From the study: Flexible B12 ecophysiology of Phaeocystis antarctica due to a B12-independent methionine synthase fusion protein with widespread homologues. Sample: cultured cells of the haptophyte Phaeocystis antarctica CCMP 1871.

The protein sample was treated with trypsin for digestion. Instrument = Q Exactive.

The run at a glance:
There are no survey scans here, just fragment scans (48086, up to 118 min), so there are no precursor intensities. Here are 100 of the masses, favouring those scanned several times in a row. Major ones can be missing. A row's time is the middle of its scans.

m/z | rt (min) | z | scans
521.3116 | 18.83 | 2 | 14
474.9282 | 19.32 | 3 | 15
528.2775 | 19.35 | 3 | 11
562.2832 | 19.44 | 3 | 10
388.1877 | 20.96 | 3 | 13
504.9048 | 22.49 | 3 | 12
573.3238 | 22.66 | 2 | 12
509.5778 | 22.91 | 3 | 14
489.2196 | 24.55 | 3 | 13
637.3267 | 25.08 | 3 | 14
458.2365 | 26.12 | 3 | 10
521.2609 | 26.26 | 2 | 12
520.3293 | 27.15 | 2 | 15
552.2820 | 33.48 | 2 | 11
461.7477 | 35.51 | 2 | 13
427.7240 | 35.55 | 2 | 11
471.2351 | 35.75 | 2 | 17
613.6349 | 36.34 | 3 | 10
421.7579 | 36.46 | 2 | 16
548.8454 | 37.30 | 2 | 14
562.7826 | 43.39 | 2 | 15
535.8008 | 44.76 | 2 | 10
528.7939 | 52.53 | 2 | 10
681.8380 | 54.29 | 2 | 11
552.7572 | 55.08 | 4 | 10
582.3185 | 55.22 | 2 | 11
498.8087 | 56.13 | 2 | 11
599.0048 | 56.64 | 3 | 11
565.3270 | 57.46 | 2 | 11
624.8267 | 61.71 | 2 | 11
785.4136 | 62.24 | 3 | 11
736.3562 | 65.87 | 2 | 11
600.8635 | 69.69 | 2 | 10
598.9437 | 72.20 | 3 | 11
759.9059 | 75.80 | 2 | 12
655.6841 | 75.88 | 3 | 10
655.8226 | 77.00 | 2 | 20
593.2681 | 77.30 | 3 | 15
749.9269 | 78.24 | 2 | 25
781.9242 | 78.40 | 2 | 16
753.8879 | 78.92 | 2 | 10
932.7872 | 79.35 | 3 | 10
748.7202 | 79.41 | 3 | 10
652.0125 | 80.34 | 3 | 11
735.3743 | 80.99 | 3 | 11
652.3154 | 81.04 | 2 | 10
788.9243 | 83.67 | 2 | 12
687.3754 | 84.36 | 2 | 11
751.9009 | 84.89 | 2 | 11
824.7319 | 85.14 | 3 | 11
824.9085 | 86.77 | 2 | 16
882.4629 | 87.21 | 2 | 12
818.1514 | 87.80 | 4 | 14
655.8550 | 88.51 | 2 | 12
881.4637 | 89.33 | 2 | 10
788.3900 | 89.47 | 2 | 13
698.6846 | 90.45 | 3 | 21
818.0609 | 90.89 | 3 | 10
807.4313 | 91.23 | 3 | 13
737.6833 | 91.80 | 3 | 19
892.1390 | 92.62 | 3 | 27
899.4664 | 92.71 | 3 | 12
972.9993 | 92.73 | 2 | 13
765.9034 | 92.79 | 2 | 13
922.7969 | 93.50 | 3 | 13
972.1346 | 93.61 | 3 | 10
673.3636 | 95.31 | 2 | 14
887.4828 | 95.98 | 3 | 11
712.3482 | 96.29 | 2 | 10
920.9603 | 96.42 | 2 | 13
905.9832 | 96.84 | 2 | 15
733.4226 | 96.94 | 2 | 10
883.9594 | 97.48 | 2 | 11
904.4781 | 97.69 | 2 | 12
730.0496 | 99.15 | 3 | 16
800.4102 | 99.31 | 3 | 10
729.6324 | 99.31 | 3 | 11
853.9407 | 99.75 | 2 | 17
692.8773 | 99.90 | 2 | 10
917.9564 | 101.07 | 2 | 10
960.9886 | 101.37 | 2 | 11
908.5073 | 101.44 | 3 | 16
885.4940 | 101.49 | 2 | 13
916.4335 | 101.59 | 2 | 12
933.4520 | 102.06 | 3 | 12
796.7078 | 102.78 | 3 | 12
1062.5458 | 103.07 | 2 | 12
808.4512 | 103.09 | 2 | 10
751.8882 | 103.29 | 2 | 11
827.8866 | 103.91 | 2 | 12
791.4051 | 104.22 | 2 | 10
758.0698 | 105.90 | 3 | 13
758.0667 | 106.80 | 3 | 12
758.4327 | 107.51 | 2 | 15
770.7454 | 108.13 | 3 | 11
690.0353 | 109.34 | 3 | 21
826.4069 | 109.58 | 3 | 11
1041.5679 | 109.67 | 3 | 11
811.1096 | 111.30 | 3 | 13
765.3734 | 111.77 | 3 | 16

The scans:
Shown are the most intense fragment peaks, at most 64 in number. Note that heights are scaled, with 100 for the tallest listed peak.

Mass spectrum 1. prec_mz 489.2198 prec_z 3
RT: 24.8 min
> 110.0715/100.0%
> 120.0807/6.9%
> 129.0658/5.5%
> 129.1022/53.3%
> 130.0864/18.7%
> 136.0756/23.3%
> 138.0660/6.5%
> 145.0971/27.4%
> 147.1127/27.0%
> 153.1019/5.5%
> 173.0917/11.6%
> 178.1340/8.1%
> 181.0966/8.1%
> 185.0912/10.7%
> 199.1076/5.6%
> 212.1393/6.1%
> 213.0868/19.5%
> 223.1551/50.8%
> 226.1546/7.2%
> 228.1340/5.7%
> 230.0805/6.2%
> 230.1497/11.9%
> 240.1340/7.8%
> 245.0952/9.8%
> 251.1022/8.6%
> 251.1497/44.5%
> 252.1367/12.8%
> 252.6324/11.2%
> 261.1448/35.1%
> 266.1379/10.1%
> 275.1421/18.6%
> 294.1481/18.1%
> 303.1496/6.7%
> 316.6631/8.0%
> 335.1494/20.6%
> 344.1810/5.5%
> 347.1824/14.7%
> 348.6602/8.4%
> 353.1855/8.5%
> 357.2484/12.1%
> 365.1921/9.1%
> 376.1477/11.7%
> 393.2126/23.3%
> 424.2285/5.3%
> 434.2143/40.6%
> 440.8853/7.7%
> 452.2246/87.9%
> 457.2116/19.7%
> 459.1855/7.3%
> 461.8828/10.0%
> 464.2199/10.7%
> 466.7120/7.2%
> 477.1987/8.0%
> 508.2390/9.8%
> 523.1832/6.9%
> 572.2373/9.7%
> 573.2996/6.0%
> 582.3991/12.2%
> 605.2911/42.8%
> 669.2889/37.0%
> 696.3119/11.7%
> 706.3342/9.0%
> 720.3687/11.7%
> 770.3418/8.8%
Assignments: 147.1127 is y(1) +K, 294.1481 is y(2) +M[Oxidation], 457.2116 is y(3) +Y, 572.2373 is y(4) +D, 669.2889 is y(5) +P, 335.1494 is y(5)++, 770.3418 is y(6) +T, 459.1855 is y(7)++ +M[Oxidation], 251.1497 is b(2) +HI, 365.1921 is b(3) +N, 452.2246 is b(4) +S, 275.1421 is b(5)++ +P, 696.3119 is b(6) +M[Oxidation], 348.6602 is b(6)++, 129.1022 is y(1)-H2O, 130.0864 is y(1)-NH3, 230.1497 is y(2)-CH4SO, 393.2126 is y(3)-CH4SO, 508.2390 is y(4)-CH4SO, 605.2911 is y(5)-CH4SO, 303.1496 is y(5)-CH4SO++, 347.1824 is b(3)-H2O, 434.2143 is b(4)-H2O, 266.1379 is b(5)-H2O++, 223.1551 is a(2), 424.2285 is a(4), 181.0966 is TP-H2O internal, 185.0912 is SP internal, 199.1076 is TP internal, 213.0868 is PD internal, 228.1340 is IN internal, 245.0952 is PM[Oxidation] internal, 376.1477 is PDY internal, 477.1987 is TPDY internal, 523.1832 is PDYM[Oxidation] internal, 110.0715 is Imm-H, 136.0756 is Imm-Y
Top hit: HINSPM[Oxidation]TPDYM[Oxidation]K, probability 99%
Protein: Glyceraldehyde-3-phosphate dehydrogenase (PANT1444_LOCUS10262, A0A7S0EMD8)

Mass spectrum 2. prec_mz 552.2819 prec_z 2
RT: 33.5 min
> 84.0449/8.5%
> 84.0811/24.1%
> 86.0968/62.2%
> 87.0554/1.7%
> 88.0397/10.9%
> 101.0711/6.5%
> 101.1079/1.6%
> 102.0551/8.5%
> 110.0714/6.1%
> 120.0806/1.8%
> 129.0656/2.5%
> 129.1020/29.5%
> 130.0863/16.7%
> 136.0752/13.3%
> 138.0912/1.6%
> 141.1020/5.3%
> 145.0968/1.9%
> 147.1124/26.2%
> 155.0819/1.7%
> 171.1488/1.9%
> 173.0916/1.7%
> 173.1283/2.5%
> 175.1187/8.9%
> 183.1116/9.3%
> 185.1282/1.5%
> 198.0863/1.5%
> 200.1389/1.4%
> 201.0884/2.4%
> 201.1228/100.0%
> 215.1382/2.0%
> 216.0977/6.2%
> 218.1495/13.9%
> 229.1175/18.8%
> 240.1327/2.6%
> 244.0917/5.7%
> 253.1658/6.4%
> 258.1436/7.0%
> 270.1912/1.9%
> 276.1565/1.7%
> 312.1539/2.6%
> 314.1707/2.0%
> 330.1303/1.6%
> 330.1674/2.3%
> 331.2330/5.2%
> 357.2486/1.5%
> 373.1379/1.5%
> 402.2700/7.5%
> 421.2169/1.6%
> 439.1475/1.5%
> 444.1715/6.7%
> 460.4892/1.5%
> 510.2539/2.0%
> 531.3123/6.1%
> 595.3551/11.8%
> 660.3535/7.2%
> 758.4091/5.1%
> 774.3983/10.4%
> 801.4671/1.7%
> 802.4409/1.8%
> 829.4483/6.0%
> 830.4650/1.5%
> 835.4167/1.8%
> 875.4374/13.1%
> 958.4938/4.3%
Assignments: 147.1124 is y(1) +K, 218.1495 is y(2) +A, 331.2330 is y(3) +L, 402.2700 is y(4) +A, 531.3123 is y(5) +E, 660.3535 is y(6) +E, 774.3983 is y(7) +N, 875.4374 is y(8) +T, 229.1175 is b(2) +DL, 330.1674 is b(3) +T, 129.1020 is y(1)-H2O, 130.0863 is y(1)-NH3, 200.1389 is y(2)-H2O, 312.1539 is b(3)-H2O, 88.0397 is a(1), 201.1228 is a(2), 173.0916 is EA-CO internal, 185.1282 is AL internal, 198.0863 is TN-H2O internal, 201.0884 is EA internal, 215.1382 is LT internal, 216.0977 is TN internal, 244.0917 is NE internal, 314.1707 is EAL internal, 330.1303 is EEA internal, 444.1715 is NEEA internal, 84.0449 is Imm-E-H2O, 84.0811 is Imm-K-NH3, 86.0968 is Imm-L/I, 87.0554 is Imm-N, 101.1079 is Imm-K, 102.0551 is Imm-E
Top hit: DLTNEEALAK, probability 99%
Protein: NAD-dependent epimerase/dehydratase domain-containing protein (PANT1444_LOCUS17555, A0A7S0NBW1)

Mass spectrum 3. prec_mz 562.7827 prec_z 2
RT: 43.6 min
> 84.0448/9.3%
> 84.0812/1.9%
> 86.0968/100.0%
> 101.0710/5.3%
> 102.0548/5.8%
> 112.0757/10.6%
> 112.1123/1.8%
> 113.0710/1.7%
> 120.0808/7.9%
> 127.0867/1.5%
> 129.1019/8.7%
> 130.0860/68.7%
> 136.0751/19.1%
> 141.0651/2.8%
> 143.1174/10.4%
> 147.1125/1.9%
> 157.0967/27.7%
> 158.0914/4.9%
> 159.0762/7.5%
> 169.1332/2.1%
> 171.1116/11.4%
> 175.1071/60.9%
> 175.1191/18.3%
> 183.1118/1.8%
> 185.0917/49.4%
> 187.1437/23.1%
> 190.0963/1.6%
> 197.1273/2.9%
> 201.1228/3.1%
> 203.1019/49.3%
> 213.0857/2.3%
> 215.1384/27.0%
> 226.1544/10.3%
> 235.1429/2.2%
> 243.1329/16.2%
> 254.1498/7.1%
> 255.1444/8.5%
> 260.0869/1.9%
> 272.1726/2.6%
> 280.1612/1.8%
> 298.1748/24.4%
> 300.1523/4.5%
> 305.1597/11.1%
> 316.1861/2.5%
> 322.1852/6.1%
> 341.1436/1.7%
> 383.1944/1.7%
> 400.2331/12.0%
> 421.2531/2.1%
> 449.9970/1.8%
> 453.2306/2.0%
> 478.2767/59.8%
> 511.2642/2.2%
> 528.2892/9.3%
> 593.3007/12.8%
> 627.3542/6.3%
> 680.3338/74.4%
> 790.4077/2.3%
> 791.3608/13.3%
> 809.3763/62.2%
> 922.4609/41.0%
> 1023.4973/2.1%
Assignments: 175.1191 is y(1) +R, 322.1852 is y(2) +F, 421.2531 is y(3) +V, 478.2767 is y(4) +G, 593.3007 is y(5) +D, 680.3338 is y(6) +S, 809.3763 is y(7) +E, 922.4609 is y(8) +L, 1023.4973 is y(9) +T, 203.1019 is b(2) +TT, 316.1861 is b(3) +L, 158.0914 is y(1)-NH3, 305.1597 is y(2)-NH3, 791.3608 is y(7)-H2O, 185.0917 is b(2)-H2O, 298.1748 is b(3)-H2O, 175.1071 is a(2), 129.1019 is GV-CO internal, 157.0967 is GV internal, 187.1437 is TL-CO internal, 197.1273 is TL-H2O internal, 215.1384 is TL internal, 243.1329 is LE internal, 260.0869 is SDG internal, 84.0448 is Imm-E-H2O, 86.0968 is Imm-L/I, 102.0548 is Imm-E, 120.0808 is Imm-F
Top hit: TTLESDGVFR, probability 99%
Protein: Photosystem II CP47 reaction center protein (psbB, G9FIA1)

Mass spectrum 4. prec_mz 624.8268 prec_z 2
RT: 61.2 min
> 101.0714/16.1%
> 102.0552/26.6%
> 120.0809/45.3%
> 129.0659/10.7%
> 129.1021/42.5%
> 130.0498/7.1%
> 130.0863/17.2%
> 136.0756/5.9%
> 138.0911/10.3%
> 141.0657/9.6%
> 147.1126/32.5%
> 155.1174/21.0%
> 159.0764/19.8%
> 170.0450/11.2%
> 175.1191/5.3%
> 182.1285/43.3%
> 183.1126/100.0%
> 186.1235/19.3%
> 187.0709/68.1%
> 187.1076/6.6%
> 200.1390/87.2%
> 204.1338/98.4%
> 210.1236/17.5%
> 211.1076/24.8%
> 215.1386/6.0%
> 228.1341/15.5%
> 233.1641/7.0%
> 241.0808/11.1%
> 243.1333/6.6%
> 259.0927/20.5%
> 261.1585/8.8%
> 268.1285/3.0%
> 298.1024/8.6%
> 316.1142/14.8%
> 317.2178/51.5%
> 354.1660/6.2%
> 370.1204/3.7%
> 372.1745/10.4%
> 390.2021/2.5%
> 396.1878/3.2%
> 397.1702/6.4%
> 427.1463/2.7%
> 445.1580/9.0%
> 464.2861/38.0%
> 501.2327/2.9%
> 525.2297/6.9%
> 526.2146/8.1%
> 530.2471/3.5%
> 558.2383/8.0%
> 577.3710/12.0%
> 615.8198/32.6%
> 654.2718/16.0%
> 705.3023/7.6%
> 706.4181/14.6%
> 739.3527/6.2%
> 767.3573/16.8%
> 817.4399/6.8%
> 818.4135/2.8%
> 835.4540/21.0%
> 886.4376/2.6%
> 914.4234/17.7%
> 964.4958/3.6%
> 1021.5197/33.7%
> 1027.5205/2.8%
Assignments: 147.1126 is y(1) +K, 204.1338 is y(2) +G, 317.2178 is y(3) +L, 464.2861 is y(4) +F, 577.3710 is y(5) +L, 706.4181 is y(6) +E, 835.4540 is y(7) +E, 964.4958 is y(8) +E, 1021.5197 is y(9) +G, 228.1341 is b(2) +QV, 129.1021 is y(1)-H2O, 130.0863 is y(1)-NH3, 186.1235 is y(2)-H2O, 187.1076 is y(2)-NH3, 817.4399 is y(7)-H2O, 210.1236 is b(2)-H2O, 211.1076 is b(2)-NH3, 268.1285 is b(3)-NH3, 396.1878 is b(4)-H2O, 397.1702 is b(4)-NH3, 525.2297 is b(5)-H2O, 526.2146 is b(5)-NH3, 654.2718 is b(6)-H2O, 767.3573 is b(7)-H2O, 914.4234 is b(8)-H2O, 101.0714 is a(1), 200.1390 is a(2), 615.8198 is prec-H2O++, 159.0764 is GE-CO internal, 187.0709 is GE internal, 215.1386 is EL-CO internal, 233.1641 is LF-CO internal, 241.0808 is EE-H2O internal, 243.1333 is EL internal, 259.0927 is EE internal, 261.1585 is LF internal, 298.1024 is GEE-H2O internal, 316.1142 is GEE internal, 354.1660 is EEL-H2O internal, 372.1745 is EEL internal, 390.2021 is ELF internal, 445.1580 is GEEE internal, 102.0552 is Imm-E, 120.0809 is Imm-F
Top hit: QVGEEELFLGK, probability 99%
Protein: Uncharacterized protein (PANT1444_LOCUS4317, A0A7S0E5Z5)

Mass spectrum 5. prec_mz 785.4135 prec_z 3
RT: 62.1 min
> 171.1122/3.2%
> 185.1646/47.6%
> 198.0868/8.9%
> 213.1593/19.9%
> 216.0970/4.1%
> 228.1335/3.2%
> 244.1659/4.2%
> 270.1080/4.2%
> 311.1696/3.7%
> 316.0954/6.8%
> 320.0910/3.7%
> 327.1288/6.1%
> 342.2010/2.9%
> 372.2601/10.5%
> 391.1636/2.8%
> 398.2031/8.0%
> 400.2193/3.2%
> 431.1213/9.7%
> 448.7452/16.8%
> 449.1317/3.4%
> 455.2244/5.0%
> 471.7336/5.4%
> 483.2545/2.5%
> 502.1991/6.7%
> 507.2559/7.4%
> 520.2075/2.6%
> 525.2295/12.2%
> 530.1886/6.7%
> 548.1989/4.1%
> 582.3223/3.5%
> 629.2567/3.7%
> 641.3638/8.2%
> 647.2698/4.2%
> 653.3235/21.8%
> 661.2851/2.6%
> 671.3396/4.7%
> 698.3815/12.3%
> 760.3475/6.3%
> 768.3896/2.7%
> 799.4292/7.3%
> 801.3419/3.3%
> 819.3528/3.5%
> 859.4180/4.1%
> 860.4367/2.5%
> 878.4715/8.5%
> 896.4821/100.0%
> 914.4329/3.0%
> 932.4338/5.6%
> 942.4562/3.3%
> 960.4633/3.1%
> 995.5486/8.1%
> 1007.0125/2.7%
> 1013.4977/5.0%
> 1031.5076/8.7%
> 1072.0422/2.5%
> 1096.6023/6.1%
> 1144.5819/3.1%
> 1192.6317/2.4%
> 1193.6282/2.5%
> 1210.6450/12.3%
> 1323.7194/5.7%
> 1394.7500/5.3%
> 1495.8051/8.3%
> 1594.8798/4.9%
Assignments: 244.1659 is y(2) +PK, 372.2601 is y(3) +K, 641.3638 is y(6) +PGD, 698.3815 is y(7) +G, 799.4292 is y(8) +T, 400.2193 is y(8)++, 896.4821 is y(9) +P, 448.7452 is y(9)++, 995.5486 is y(10) +V, 1096.6023 is y(11) +T, 1210.6450 is y(12) +N, 1323.7194 is y(13) +I, 1394.7500 is y(14) +A, 1495.8051 is y(15) +T, 1594.8798 is y(16) +V, 1007.0125 is y(20)++, 213.1593 is b(2) +VI, 342.2010 is b(3) +E, 661.2851 is b(6) +GM[Oxidation]D, 760.3475 is b(7) +V, 859.4180 is b(8) +V, 960.4633 is b(9) +T, 1031.5076 is b(10) +A, 1144.5819 is b(11) +I, 878.4715 is y(9)-H2O, 1192.6317 is y(12)-H2O, 1193.6282 is y(12)-NH3, 942.4562 is b(9)-H2O, 1013.4977 is b(10)-H2O, 185.1646 is a(2), 198.0868 is NT-H2O internal, 216.0970 is NT internal, 228.1335 is IN internal, 270.1080 is PGD internal, 320.0910 is GM[Oxidation]D internal, 327.1288 is GPGD internal, 398.2031 is PGDK internal, 449.1317 is EGM[Oxidation]D internal, 525.2295 is PTGPGD internal
Top hit: VIEGM[Oxidation]DVVTAINTVPTGPGDKPK, probability 99%
Protein: Peptidyl-prolyl cis-trans isomerase (PANT1444_LOCUS16962, A0A6T7TC19)

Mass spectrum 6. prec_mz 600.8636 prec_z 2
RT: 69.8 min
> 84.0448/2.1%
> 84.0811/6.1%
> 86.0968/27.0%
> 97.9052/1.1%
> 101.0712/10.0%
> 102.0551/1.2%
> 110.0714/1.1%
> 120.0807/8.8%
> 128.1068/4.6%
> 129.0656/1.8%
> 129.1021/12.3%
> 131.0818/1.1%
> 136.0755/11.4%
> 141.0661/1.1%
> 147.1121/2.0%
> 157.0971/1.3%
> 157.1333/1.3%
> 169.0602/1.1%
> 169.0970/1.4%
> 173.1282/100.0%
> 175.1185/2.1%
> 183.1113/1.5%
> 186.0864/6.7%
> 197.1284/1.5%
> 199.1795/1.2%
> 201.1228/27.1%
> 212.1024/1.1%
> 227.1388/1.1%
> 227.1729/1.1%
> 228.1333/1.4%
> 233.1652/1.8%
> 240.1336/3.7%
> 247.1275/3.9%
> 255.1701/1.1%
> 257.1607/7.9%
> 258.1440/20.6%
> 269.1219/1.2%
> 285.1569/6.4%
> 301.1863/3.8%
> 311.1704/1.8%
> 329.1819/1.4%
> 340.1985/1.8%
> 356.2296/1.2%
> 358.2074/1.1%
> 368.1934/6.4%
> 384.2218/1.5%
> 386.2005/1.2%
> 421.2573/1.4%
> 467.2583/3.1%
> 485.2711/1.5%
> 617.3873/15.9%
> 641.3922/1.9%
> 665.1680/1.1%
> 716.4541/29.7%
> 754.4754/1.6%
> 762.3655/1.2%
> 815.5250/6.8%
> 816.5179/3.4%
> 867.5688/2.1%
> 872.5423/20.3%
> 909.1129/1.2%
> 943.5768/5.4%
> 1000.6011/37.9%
Assignments: 247.1275 is y(2) +LD, 617.3873 is y(5) +SK[Trimethyl]I, 716.4541 is y(6) +V, 815.5250 is y(7) +V, 872.5423 is y(8) +G, 943.5768 is y(9) +A, 1000.6011 is y(10) +G, 201.1228 is b(2) +TV, 258.1440 is b(3) +G, 329.1819 is b(4) +A, 386.2005 is b(5) +G, 485.2711 is b(6) +V, 421.2573 is b(9)++ +VSK[Trimethyl], 183.1113 is b(2)-H2O, 240.1336 is b(3)-H2O, 311.1704 is b(4)-H2O, 368.1934 is b(5)-H2O, 467.2583 is b(6)-H2O, 173.1282 is a(2), 301.1863 is a(4), 358.2074 is a(5), 101.0712 is GA-CO internal, 129.0656 is GA internal, 129.1021 is VG-CO internal, 157.0971 is VG internal, 186.0864 is GAG internal, 199.1795 is IL-CO internal, 227.1729 is IL internal, 228.1333 is VGA internal, 285.1569 is VGAG internal, 86.0968 is Imm-L/I
Top hit: TVGAGVVSK[Trimethyl]ILD, probability 85%; else something unlisted, probability 15%
Protein: Elongation factor Tu (tufA, G9FI86)

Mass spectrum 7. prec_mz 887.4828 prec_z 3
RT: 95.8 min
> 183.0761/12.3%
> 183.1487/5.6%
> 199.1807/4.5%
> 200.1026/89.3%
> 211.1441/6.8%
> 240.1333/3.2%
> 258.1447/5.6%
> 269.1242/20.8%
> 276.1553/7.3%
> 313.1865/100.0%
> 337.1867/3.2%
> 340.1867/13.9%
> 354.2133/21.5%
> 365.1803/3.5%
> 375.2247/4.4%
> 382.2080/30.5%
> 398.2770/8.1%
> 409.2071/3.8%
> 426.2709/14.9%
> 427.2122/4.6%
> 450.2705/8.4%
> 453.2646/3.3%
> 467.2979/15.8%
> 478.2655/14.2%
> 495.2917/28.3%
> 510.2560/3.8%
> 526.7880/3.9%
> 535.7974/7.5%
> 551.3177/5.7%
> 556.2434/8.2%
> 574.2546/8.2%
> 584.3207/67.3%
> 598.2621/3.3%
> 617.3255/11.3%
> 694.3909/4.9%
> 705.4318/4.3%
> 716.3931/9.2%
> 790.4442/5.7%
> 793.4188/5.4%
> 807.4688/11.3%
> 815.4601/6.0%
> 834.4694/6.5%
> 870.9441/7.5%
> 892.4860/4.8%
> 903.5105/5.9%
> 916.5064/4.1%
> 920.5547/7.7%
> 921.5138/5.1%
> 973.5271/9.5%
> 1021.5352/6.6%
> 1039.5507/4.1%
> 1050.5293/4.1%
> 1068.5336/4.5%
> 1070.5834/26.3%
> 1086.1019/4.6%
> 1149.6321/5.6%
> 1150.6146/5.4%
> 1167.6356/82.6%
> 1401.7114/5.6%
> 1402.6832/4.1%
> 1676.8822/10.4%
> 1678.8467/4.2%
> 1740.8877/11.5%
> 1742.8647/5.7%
Assignments: 276.1553 is y(2) +EK, 375.2247 is y(3) +V, 617.3255 is y(5) +NQ, 716.3931 is y(6) +V, 815.4601 is y(7) +V, 916.5064 is y(8) +T, 973.5271 is y(9) +G, 1070.5834 is y(10) +P, 535.7974 is y(10)++, 1167.6356 is y(11) +P, 584.3207 is y(11)++, 1401.7114 is y(13) +SM[Oxidation], 1740.8877 is y(16) +PLE, 870.9441 is y(16)++, 200.1026 is b(2) +AQ, 313.1865 is b(3) +L, 426.2709 is b(4) +I, 694.3909 is b(7) +PGN, 807.4688 is b(8) +I, 920.5547 is b(9) +L, 258.1447 is y(2)-H2O, 478.2655 is y(9)-H2O++, 526.7880 is y(10)-H2O++, 1149.6321 is y(11)-H2O, 1150.6146 is y(11)-NH3, 1676.8822 is y(16)-CH4SO, 183.0761 is b(2)-NH3, 790.4442 is b(8)-NH3, 398.2770 is a(4), 183.1487 is IP-CO internal, 211.1441 is IP internal, 269.1242 is PGN internal, 340.1867 is PLE internal, 382.2080 is IPGN internal, 495.2917 is PGNIL internal, 551.3177 is PPGTVV internal, 574.2546 is PLESM[Oxidation] internal
Top hit: AQLIPGNILPLESM[Oxidation]PPGTVVNQVEK, probability 99%
Protein: Ribosomal protein L2 C-terminal domain-containing protein (PANT1444_LOCUS7450, A0A7S0EFU0)

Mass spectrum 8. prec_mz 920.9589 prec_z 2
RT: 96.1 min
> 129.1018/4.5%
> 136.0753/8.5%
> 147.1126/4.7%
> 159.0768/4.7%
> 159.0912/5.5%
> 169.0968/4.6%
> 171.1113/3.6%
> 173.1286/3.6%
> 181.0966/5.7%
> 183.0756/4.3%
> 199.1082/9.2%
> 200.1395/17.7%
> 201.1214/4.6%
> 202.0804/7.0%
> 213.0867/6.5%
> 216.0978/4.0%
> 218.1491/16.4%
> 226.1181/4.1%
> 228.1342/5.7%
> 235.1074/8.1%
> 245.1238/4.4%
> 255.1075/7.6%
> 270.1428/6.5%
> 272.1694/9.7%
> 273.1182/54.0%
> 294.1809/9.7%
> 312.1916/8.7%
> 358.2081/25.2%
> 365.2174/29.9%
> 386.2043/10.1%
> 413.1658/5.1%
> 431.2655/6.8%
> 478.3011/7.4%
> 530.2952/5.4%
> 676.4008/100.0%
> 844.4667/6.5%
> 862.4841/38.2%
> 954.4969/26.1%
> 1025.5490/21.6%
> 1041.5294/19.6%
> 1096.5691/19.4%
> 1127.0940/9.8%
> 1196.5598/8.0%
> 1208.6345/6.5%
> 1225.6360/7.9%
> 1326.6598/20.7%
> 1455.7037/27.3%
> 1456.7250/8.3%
Assignments: 147.1126 is y(1) +K, 218.1491 is y(2) +A, 365.2174 is y(3) +F, 478.3011 is y(4) +L, 676.4008 is y(6) +PT, 862.4841 is y(7) +W, 1025.5490 is y(8) +Y, 1096.5691 is y(9) +A, 1225.6360 is y(10) +E, 1326.6598 is y(11) +T, 1455.7037 is y(12) +E, 159.0768 is b(2) +AS, 273.1182 is b(3) +N, 386.2043 is b(4) +I, 129.1018 is y(1)-H2O, 200.1395 is y(2)-H2O, 201.1214 is y(2)-NH3, 844.4667 is y(7)-H2O, 255.1075 is b(3)-H2O, 245.1238 is a(3), 358.2081 is a(4), 171.1113 is PT-CO internal, 181.0966 is PT-H2O internal, 199.1082 is PT internal, 202.0804 is SN internal, 228.1342 is NI internal, 235.1074 is AY internal, 294.1809 is PTL-H2O internal, 312.1916 is PTL internal, 530.2952 is PTLFA internal, 136.0753 is Imm-Y, 159.0912 is Imm-W
Top hit: ASNIETEAYWPTLFAK, probability 99%
Protein: 60S acidic ribosomal protein P1 (PANT1444_LOCUS2006, A0A7S0E2D2)

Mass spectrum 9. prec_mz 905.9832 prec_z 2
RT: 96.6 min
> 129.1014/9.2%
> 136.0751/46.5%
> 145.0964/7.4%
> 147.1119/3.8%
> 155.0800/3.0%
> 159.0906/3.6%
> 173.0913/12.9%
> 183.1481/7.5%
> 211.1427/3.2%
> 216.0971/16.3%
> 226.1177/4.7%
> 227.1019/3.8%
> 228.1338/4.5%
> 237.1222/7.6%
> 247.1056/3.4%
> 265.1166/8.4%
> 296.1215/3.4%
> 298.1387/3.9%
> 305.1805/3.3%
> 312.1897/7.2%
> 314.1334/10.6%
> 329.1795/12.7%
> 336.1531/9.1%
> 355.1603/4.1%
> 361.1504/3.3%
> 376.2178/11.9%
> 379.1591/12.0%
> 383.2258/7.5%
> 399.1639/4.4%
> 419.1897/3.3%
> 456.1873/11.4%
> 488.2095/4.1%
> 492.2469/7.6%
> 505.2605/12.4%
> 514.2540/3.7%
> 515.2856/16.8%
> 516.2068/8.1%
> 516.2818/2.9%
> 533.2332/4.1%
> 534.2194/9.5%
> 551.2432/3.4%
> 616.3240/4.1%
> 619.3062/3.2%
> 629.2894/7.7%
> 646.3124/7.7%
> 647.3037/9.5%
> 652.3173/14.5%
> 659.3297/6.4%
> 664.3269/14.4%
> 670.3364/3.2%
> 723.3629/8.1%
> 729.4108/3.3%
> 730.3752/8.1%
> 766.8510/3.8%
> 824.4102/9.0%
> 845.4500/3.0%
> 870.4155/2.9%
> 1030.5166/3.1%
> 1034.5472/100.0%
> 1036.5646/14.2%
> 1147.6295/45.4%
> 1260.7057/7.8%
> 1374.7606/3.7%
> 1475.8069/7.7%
Assignments: 147.1119 is y(1) +K, 305.1805 is y(3) +SA, 376.2178 is y(4) +A, 505.2605 is y(5) +E, 723.3629 is y(7) +AF, 824.4102 is y(8) +T, 1034.5472 is y(10) +PI, 1147.6295 is y(11) +L, 1260.7057 is y(12) +I, 1374.7606 is y(13) +N, 1475.8069 is y(14) +T, 173.0913 is b(2) +TA, 336.1531 is b(3) +Y, 551.2432 is b(5) +TN, 664.3269 is b(6) +I, 129.1014 is y(1)-H2O, 155.0800 is b(2)-H2O, 419.1897 is b(4)-H2O, 533.2332 is b(5)-H2O, 534.2194 is b(5)-NH3, 646.3124 is b(6)-H2O, 647.3037 is b(6)-NH3, 145.0964 is a(2), 183.1481 is LP-CO internal, 211.1427 is LP internal, 216.0971 is TN internal, 228.1338 is NI internal, 237.1222 is YT-CO internal, 247.1056 is YT-H2O internal, 265.1166 is YT internal, 312.1897 is PIT internal, 329.1795 is TNI internal, 361.1504 is YTN-H2O internal, 379.1591 is YTN internal, 383.2258 is PITA internal, 136.0751 is Imm-Y
Top hit: TAYTNILPITAFEASAK, probability 99%
Protein: Pyruvate kinase (PANT1444_LOCUS8040, A0A7S0EFE3)

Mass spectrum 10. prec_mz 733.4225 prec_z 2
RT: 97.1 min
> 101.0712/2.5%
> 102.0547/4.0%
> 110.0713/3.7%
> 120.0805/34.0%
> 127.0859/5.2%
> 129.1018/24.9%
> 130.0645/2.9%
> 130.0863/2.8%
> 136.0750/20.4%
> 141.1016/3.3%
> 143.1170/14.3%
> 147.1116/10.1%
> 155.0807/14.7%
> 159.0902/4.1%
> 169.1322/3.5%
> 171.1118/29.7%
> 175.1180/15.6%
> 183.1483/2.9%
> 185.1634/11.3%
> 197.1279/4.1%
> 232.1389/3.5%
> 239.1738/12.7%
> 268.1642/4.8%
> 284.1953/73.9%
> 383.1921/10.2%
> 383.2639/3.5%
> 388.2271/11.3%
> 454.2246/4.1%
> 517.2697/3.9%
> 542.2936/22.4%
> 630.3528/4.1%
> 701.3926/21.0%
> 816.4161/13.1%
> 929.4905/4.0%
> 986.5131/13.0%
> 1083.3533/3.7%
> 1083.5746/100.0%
Assignments: 175.1180 is y(1) +R, 232.1389 is y(2) +G, 388.2271 is y(4) +GV, 517.2697 is y(5) +E, 630.3528 is y(6) +I, 701.3926 is y(7) +A, 816.4161 is y(8) +D, 986.5131 is y(10) +GL, 1083.5746 is y(11) +P, 542.2936 is y(11)++, 171.1118 is b(2) +GL, 284.1953 is b(3) +I, 383.2639 is b(4) +V, 143.1170 is a(2), 127.0859 is PG-CO internal, 155.0807 is PG internal, 169.1322 is VP-CO internal, 197.1279 is VP internal, 268.1642 is PGL internal, 383.1921 is PGLD internal, 454.2246 is PGLDA internal, 102.0547 is Imm-E
Top hit: GLIVPGLDAIEGVGR, probability 99%
Protein: Chlorophyll a-b binding protein, chloroplastic (PANT1444_LOCUS1839, A0A7S0HAK3)

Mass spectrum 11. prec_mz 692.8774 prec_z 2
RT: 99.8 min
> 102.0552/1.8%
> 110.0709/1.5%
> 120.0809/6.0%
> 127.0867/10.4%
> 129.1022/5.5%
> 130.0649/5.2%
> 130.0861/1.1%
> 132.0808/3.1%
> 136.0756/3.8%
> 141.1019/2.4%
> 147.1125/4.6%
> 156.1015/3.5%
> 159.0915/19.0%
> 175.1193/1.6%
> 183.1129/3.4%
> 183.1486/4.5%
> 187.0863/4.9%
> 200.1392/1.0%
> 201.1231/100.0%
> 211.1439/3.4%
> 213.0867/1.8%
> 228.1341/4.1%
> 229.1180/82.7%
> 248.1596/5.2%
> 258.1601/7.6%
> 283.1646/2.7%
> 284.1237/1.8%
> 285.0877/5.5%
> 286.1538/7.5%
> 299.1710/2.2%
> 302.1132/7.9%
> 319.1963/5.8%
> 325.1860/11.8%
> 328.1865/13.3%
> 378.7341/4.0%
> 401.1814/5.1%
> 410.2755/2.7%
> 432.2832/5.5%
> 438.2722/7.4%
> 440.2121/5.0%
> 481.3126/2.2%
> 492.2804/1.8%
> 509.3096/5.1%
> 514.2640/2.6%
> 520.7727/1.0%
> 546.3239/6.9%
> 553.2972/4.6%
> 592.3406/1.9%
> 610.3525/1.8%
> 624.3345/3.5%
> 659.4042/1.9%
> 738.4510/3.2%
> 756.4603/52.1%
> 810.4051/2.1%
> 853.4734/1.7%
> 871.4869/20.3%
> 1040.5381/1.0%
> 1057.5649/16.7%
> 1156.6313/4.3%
Assignments: 147.1125 is y(1) +K, 248.1596 is y(2) +T, 319.1963 is y(3) +A, 432.2832 is y(4) +L, 546.3239 is y(5) +N, 659.4042 is y(6) +L, 756.4603 is y(7) +P, 378.7341 is y(7)++, 871.4869 is y(8) +D, 1057.5649 is y(9) +W, 1156.6313 is y(10) +V, 229.1180 is b(2) +DI, 328.1865 is b(3) +V, 514.2640 is b(4) +W, 129.1022 is y(1)-H2O, 130.0861 is y(1)-NH3, 738.4510 is y(7)-H2O, 853.4734 is y(8)-H2O, 1040.5381 is y(9)-NH3, 520.7727 is y(9)-NH3++, 201.1231 is a(2), 183.1486 is PL-CO internal, 200.1392 is LN-CO internal, 211.1439 is PL internal, 213.0867 is DP internal, 228.1341 is LN internal, 258.1601 is VW-CO internal, 286.1538 is VW internal, 299.1710 is NLA internal, 302.1132 is WD internal, 325.1860 is PLN internal, 401.1814 is VWD internal, 438.2722 is PLNL internal, 440.2121 is DPLN internal, 509.3096 is PLNLA internal, 610.3525 is PLNLAT internal, 159.0915 is Imm-W
Top hit: DIVWDPLNLATK, probability 99%
Protein: Light harvesting protein (PANT1444_LOCUS7101, A0A7S0ED18)

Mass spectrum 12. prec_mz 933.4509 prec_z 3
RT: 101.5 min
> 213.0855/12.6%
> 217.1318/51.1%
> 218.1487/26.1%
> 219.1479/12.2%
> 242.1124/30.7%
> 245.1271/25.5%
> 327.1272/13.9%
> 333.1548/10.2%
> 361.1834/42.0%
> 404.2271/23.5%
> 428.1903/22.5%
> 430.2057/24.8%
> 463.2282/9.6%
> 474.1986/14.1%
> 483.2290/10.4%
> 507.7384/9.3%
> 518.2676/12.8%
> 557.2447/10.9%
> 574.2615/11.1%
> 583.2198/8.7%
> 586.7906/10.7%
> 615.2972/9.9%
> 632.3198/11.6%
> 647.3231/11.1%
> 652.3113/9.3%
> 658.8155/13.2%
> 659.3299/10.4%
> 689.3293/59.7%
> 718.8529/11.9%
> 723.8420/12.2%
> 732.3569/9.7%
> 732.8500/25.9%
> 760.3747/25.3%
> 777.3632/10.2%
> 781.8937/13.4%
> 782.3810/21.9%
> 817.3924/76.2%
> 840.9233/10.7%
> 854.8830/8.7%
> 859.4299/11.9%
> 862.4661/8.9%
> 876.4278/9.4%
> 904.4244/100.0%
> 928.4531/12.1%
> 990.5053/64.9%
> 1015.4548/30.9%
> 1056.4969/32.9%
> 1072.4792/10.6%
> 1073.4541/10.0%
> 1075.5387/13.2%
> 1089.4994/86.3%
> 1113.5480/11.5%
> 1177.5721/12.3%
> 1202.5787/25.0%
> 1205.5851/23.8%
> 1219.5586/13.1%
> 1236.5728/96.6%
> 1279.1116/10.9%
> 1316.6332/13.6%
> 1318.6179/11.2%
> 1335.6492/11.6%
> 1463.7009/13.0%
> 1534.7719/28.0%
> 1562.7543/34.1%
Assignments: 218.1487 is y(2) +AK, 404.2271 is y(3) +W, 518.2676 is y(4) +N, 632.3198 is y(5) +N, 689.3293 is y(6) +G, 760.3747 is y(7) +A, 817.3924 is y(8) +G, 904.4244 is y(9) +S, 1089.4994 is y(11) +GQ, 1236.5728 is y(12) +F, 1335.6492 is y(13) +V, 1056.4969 is y(19)++, 1205.5851 is y(22)++ +GQI, 1279.1116 is y(23)++ +F, 242.1124 is b(3) +SGP, 574.2615 is b(6) +FGQ, 990.5053 is b(9) +IFR, 1202.5787 is b(11) +PD, 1316.6332 is b(12) +N, 658.8155 is b(12)++, 1463.7009 is b(13) +F, 732.3569 is b(13)++, 1562.7543 is b(14) +V, 781.8937 is b(14)++, 615.2972 is y(5)-NH3, 1015.4548 is y(10)-NH3, 507.7384 is y(10)-H2O++, 1072.4792 is y(11)-NH3, 1219.5586 is y(12)-NH3, 1318.6179 is y(13)-NH3, 659.3299 is y(13)-H2O++, 732.8500 is y(14)-H2O++, 428.1903 is b(5)-H2O, 557.2447 is b(6)-NH3, 723.8420 is b(13)-NH3++, 1534.7719 is a(14), 213.0855 is PD internal, 217.1318 is PF-CO internal, 245.1271 is PF internal, 327.1272 is PDN internal, 333.1548 is FGQ internal, 361.1834 is NFV internal, 430.2057 is PFGQ internal, 474.1986 is PDNF internal, 483.2290 is RPDN internal
Top hit: SGPFGQIFRPDNFVFGQSGAGNNWAK, probability 99%
Protein: Tubulin beta chain (PANT1444_LOCUS3371, A0A7S0E3J5)

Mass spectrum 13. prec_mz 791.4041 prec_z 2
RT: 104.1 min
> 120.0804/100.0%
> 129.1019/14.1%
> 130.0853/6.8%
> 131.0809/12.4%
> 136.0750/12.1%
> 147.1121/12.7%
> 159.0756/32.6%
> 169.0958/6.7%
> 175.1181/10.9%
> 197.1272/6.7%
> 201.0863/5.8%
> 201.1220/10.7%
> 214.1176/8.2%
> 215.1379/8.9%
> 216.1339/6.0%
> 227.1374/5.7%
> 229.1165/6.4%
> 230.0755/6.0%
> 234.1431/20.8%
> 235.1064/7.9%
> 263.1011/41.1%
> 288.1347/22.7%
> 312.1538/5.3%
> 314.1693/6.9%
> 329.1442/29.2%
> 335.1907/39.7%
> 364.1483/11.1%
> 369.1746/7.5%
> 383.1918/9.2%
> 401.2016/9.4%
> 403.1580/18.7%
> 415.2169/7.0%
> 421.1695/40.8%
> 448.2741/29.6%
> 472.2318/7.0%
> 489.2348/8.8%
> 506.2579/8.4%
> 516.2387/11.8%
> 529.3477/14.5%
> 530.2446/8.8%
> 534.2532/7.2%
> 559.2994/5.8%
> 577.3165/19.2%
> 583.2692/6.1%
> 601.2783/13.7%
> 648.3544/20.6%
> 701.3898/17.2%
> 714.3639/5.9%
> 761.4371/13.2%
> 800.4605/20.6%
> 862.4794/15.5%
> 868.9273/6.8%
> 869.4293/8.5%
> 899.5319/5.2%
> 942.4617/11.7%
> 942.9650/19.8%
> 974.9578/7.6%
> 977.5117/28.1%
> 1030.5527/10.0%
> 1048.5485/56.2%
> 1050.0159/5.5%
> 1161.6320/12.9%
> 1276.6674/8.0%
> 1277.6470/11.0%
Assignments: 147.1121 is y(1) +K, 234.1431 is y(2) +S, 335.1907 is y(3) +T, 448.2741 is y(4) +I, 577.3165 is y(5) +E, 648.3544 is y(6) +A, 761.4371 is y(7) +L, 862.4794 is y(8) +T, 977.5117 is y(9) +D, 1048.5485 is y(10) +A, 1161.6320 is y(11) +I, 1276.6674 is y(12) +D, 159.0756 is b(2) +GT, 421.1695 is b(4) +FD, 534.2532 is b(5) +I, 129.1019 is y(1)-H2O, 130.0853 is y(1)-NH3, 216.1339 is y(2)-H2O, 288.1347 is b(3)-H2O, 403.1580 is b(4)-H2O, 516.2387 is b(5)-H2O, 131.0809 is a(2), 506.2579 is a(5), 197.1272 is TL-H2O internal, 201.0863 is AE internal, 201.1220 is DI-CO internal, 215.1379 is TL internal, 229.1165 is DI internal, 235.1064 is FD-CO internal, 263.1011 is FD internal, 314.1693 is LAE internal, 364.1483 is TFD internal, 401.2016 is IADT internal, 415.2169 is TLAE internal, 120.0804 is Imm-F
Top hit: GTFDIADTLAEITSK, probability 99%
Protein: Phosphoglycerate kinase (PANT1444_LOCUS16923, A0A7S0F4H3)

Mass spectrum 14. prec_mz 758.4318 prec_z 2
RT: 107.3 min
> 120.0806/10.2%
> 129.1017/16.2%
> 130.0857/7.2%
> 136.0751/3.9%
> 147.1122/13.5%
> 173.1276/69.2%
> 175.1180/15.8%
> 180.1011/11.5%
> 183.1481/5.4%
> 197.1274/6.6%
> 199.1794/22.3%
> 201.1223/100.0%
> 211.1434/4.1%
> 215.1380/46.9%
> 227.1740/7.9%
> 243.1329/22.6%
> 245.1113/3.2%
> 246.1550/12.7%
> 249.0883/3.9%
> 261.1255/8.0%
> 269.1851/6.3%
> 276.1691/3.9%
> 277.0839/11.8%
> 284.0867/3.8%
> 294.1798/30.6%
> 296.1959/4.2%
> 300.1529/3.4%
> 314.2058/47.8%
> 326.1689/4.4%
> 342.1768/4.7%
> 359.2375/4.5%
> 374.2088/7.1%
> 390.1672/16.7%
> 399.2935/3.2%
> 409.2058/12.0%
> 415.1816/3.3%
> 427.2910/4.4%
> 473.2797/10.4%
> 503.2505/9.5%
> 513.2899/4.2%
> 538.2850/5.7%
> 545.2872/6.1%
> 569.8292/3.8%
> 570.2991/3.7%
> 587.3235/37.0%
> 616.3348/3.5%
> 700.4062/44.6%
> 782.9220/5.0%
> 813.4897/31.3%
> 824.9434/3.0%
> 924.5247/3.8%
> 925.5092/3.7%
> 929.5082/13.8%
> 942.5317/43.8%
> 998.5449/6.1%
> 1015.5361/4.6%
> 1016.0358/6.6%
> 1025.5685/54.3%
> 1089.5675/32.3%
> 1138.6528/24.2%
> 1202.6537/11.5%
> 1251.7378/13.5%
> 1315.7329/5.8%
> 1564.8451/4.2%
Assignments: 175.1180 is y(1) +R, 246.1550 is y(2) +A, 359.2375 is y(3) +I, 473.2797 is y(4) +N, 587.3235 is y(5) +N, 700.4062 is y(6) +I, 813.4897 is y(7) +L, 942.5317 is y(8) +E, 1089.5675 is y(9) +M[Oxidation], 545.2872 is y(9)++, 1202.6537 is y(10) +I, 1315.7329 is y(11) +L, 201.1223 is b(2) +TV, 314.2058 is b(3) +L, 427.2910 is b(4) +I, 570.2991 is y(5)-NH3, 924.5247 is y(8)-H2O, 925.5092 is y(8)-NH3, 513.2899 is y(9)-CH4SO++, 1138.6528 is y(10)-CH4SO, 1251.7378 is y(11)-CH4SO, 296.1959 is b(3)-H2O, 1025.5685 is b(9)-H2O, 173.1276 is a(2), 399.2935 is a(4), 199.1794 is LI-CO internal, 215.1380 is EL-CO internal, 227.1740 is LI internal, 243.1329 is EL internal, 249.0883 is M[Oxidation]E-CO internal, 261.1255 is IM[Oxidation] internal, 277.0839 is M[Oxidation]E internal, 342.1768 is INN internal, 374.2088 is LIM[Oxidation] internal, 390.1672 is IM[Oxidation]E internal, 503.2505 is LIM[Oxidation]E internal
Top hit: TVLIM[Oxidation]ELINNIAR, probability 99%
Protein: ATP synthase subunit beta (atpB, G9FI98)

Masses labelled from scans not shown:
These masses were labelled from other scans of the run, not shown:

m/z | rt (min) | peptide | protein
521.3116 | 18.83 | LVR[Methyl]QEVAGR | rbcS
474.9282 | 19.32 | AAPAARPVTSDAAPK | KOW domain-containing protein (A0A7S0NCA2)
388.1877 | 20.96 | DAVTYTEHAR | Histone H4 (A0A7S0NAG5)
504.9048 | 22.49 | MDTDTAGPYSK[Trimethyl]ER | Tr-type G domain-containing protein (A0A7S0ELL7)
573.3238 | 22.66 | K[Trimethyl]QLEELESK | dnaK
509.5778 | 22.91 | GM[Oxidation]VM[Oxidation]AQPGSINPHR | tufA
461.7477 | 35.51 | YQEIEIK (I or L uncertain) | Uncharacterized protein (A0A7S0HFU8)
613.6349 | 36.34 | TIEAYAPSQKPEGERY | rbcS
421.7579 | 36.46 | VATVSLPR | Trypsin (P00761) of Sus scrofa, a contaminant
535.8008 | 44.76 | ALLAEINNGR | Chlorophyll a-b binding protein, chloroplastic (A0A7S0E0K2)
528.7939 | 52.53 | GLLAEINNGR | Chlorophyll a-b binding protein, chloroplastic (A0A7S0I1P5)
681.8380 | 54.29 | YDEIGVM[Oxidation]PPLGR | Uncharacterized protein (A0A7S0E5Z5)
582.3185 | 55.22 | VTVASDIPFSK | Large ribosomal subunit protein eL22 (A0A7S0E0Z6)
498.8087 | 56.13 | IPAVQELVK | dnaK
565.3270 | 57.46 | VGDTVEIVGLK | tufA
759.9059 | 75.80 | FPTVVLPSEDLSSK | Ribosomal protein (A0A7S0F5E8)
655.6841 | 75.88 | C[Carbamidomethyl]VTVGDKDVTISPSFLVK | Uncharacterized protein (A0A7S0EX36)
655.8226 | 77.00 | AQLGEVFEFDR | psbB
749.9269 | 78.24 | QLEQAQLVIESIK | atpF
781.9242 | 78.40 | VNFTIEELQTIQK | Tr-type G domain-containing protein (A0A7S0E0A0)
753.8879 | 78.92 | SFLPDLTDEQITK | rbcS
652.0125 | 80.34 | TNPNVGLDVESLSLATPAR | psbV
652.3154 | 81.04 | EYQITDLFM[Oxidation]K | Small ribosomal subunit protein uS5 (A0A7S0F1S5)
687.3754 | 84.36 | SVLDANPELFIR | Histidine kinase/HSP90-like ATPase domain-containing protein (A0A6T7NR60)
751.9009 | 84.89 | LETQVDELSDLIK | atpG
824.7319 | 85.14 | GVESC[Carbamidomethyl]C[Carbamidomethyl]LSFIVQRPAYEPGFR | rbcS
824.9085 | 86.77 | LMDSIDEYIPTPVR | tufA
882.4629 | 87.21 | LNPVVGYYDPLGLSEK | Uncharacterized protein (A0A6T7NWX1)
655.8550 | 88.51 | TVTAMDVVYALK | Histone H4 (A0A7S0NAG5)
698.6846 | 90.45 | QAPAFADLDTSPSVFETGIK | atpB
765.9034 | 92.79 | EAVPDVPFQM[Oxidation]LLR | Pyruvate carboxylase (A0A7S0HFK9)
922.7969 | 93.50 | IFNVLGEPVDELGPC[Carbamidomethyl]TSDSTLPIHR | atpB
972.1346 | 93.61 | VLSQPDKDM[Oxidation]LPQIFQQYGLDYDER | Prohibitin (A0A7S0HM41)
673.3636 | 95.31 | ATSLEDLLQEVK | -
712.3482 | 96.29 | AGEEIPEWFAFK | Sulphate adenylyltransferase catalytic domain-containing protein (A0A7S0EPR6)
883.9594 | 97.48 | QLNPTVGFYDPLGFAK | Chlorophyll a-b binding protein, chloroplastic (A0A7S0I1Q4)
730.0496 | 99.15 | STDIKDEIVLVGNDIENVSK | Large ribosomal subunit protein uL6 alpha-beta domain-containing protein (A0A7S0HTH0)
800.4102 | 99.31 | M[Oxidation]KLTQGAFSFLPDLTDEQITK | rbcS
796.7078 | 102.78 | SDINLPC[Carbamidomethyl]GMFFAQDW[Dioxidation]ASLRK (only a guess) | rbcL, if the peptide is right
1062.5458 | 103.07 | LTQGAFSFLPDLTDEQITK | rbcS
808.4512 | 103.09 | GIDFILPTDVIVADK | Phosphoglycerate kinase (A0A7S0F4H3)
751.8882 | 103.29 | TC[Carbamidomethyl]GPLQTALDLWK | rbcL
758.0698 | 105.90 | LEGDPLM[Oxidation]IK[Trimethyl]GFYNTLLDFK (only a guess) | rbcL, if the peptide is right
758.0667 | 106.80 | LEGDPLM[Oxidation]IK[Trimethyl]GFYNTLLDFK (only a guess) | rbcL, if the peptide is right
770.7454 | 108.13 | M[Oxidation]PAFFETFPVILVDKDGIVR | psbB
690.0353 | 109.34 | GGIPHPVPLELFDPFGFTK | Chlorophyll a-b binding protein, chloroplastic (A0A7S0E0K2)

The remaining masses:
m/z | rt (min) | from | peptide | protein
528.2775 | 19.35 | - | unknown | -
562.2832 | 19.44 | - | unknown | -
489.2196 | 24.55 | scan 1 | HINSPM[Oxidation]TPDYM[Oxidation]K | Glyceraldehyde-3-phosphate dehydrogenase (A0A7S0EMD8)
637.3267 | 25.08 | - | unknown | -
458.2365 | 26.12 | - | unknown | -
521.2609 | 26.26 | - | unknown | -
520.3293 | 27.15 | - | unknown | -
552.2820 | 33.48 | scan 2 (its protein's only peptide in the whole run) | DLTNEEALAK | NAD-dependent epimerase/dehydratase domain-containing protein (A0A7S0NBW1) (rests on one peptide)
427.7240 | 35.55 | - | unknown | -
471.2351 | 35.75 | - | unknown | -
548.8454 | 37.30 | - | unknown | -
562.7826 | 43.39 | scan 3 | TTLESDGVFR | psbB
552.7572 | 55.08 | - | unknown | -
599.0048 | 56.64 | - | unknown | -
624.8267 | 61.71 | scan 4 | QVGEEELFLGK | Uncharacterized protein (A0A7S0E5Z5)
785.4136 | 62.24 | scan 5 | VIEGM[Oxidation]DVVTAINTVPTGPGDKPK | Peptidyl-prolyl cis-trans isomerase (A0A6T7TC19)
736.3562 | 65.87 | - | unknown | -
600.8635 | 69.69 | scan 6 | TVGAGVVSK[Trimethyl]ILD | tufA
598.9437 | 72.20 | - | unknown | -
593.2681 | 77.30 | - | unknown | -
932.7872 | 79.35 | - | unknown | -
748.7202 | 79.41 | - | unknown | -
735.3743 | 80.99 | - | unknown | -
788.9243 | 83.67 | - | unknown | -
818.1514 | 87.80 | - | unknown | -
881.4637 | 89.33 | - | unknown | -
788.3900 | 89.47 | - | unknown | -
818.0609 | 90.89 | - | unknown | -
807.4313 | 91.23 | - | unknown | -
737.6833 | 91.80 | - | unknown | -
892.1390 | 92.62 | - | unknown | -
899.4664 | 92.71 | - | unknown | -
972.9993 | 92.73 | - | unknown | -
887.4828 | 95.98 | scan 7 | AQLIPGNILPLESM[Oxidation]PPGTVVNQVEK | Ribosomal protein L2 C-terminal domain-containing protein (A0A7S0EFU0)
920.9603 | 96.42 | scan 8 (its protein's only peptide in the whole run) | ASNIETEAYWPTLFAK | 60S acidic ribosomal protein P1 (A0A7S0E2D2) (rests on one peptide)
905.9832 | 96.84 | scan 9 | TAYTNILPITAFEASAK | Pyruvate kinase (A0A7S0EFE3)
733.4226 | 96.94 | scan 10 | GLIVPGLDAIEGVGR | Chlorophyll a-b binding protein, chloroplastic (A0A7S0HAK3)
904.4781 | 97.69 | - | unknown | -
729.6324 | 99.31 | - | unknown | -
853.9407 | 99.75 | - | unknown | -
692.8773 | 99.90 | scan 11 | DIVWDPLNLATK | Light harvesting protein (A0A7S0ED18)
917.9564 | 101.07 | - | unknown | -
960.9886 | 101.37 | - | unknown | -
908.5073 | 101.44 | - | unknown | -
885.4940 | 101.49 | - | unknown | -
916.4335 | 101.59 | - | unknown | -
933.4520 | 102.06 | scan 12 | SGPFGQIFRPDNFVFGQSGAGNNWAK | Tubulin beta chain (A0A7S0E3J5)
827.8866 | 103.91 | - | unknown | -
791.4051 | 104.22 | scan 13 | GTFDIADTLAEITSK | Phosphoglycerate kinase (A0A7S0F4H3)
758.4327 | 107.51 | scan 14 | TVLIM[Oxidation]ELINNIAR | atpB
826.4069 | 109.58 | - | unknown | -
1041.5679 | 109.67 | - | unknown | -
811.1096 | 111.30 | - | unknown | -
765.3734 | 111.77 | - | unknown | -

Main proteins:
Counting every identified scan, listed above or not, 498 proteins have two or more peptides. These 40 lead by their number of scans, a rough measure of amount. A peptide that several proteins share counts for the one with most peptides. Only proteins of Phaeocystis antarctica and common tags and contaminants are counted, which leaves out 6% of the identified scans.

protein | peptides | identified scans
Ribulose bisphosphate carboxylase large chain (rbcL, G9FID8) | 19 | 498
Multifunctional fusion protein (rbcS, G9FID9) | 18 | 440
Histone H4 (PANT1444_LOCUS17313, A0A7S0NAG5) | 11 | 387
ATP synthase subunit beta (atpB, G9FI98) | 25 | 341
ATP synthase subunit alpha (atpA, G9FIC2) | 22 | 341
Uncharacterized protein (PANT1444_LOCUS8548, A0A7S0EII7) | 27 | 297
Elongation factor Tu (tufA, G9FI86) | 15 | 277
Photosystem II CP47 reaction center protein (psbB, G9FIA1) | 19 | 274
Tr-type G domain-containing protein (PANT1444_LOCUS10410, A0A7S0ELL7) | 14 | 241
ATP synthase subunit beta (PANT1444_LOCUS20575, A0A7S0I4T9) | 23 | 240
Actin (PANT1444_LOCUS18605, A0A6T7U5C1) | 17 | 220
Phosphoglycerate kinase (PANT1444_LOCUS16923, A0A7S0F4H3) | 21 | 212
Trypsin (P00761, Sus scrofa), a common contaminant | 6 | 209
Chaperone protein DnaK (dnaK, G9FI63) | 24 | 204
Tubulin beta chain (PANT1444_LOCUS3371, A0A7S0E3J5) | 14 | 179
Uncharacterized protein (PANT1444_LOCUS10839, A0A7S0EMT2) | 17 | 174
Histidine kinase/HSP90-like ATPase domain-containing protein (PANT1444_LOCUS2762, A0A6T7NR60) | 20 | 171
Pyruvate carboxylase (PANT1444_LOCUS3709, A0A7S0HFK9) | 30 | 165
Large ribosomal subunit protein uL4 C-terminal domain-containing protein (PANT1444_LOCUS7470, A0A7S0EDW9) | 17 | 151
ATP synthase subunit alpha (PANT1444_LOCUS12578, A0A7S0HS29) | 15 | 140
Glyceraldehyde-3-phosphate dehydrogenase (PANT1444_LOCUS10262, A0A7S0EMD8) | 12 | 137
Clp protease ATP binding subunit (clpC, G9FI96) | 19 | 124
Phosphoglycerate kinase (PANT1444_LOCUS7628, A0A7S0HER1) | 20 | 120
Uncharacterized protein (PANT1444_LOCUS4317, A0A7S0E5Z5) | 12 | 117
Mg-protoporphyrin IX chelatase (chlI, G9FIB3) | 14 | 112
ATP synthase CF1 delta subunit (atpD, G9FIC3) | 10 | 105
Photosystem II CP43 reaction center protein (psbC, G9FIC1) | 9 | 104
Uncharacterized protein (PANT1444_LOCUS14350, A0A7S0EX36) | 9 | 104
Chaperonin GroEL (groEL, G9FI54) | 17 | 99
Ubiquitin-like domain-containing protein (PANT1444_LOCUS7827, A0A7S0HKS1) | 3 | 98
Tr-type G domain-containing protein (PANT1444_LOCUS1157, A0A7S0E0A0) | 16 | 97
Glyceraldehyde-3-phosphate dehydrogenase (PANT1444_LOCUS10261, A0A7S0ELY2) | 10 | 91
40S ribosomal protein S4 (PANT1444_LOCUS15742, A0A7S0F2Y9) | 10 | 91
C2 domain-containing protein (PANT1444_LOCUS6956, A0A7S0HGU0) | 18 | 83
Sulfate adenylyltransferase (PANT1444_LOCUS11596, A0A7S0HQS1) | 10 | 83
Uncharacterized protein (PANT1444_LOCUS13076, A0A7S0EXK0) | 9 | 83
Chlorophyll a-b binding protein, chloroplastic (PANT1444_LOCUS19392, A0A7S0I1P5) | 7 | 83
AAA+ ATPase domain-containing protein (PANT1444_LOCUS8165, A0A7S0EFU5) | 13 | 82
Uncharacterized protein (PANT1444_LOCUS2509, A0A7S0HBH7) | 8 | 82
CbbX (cbbX, G9FI56) | 7 | 82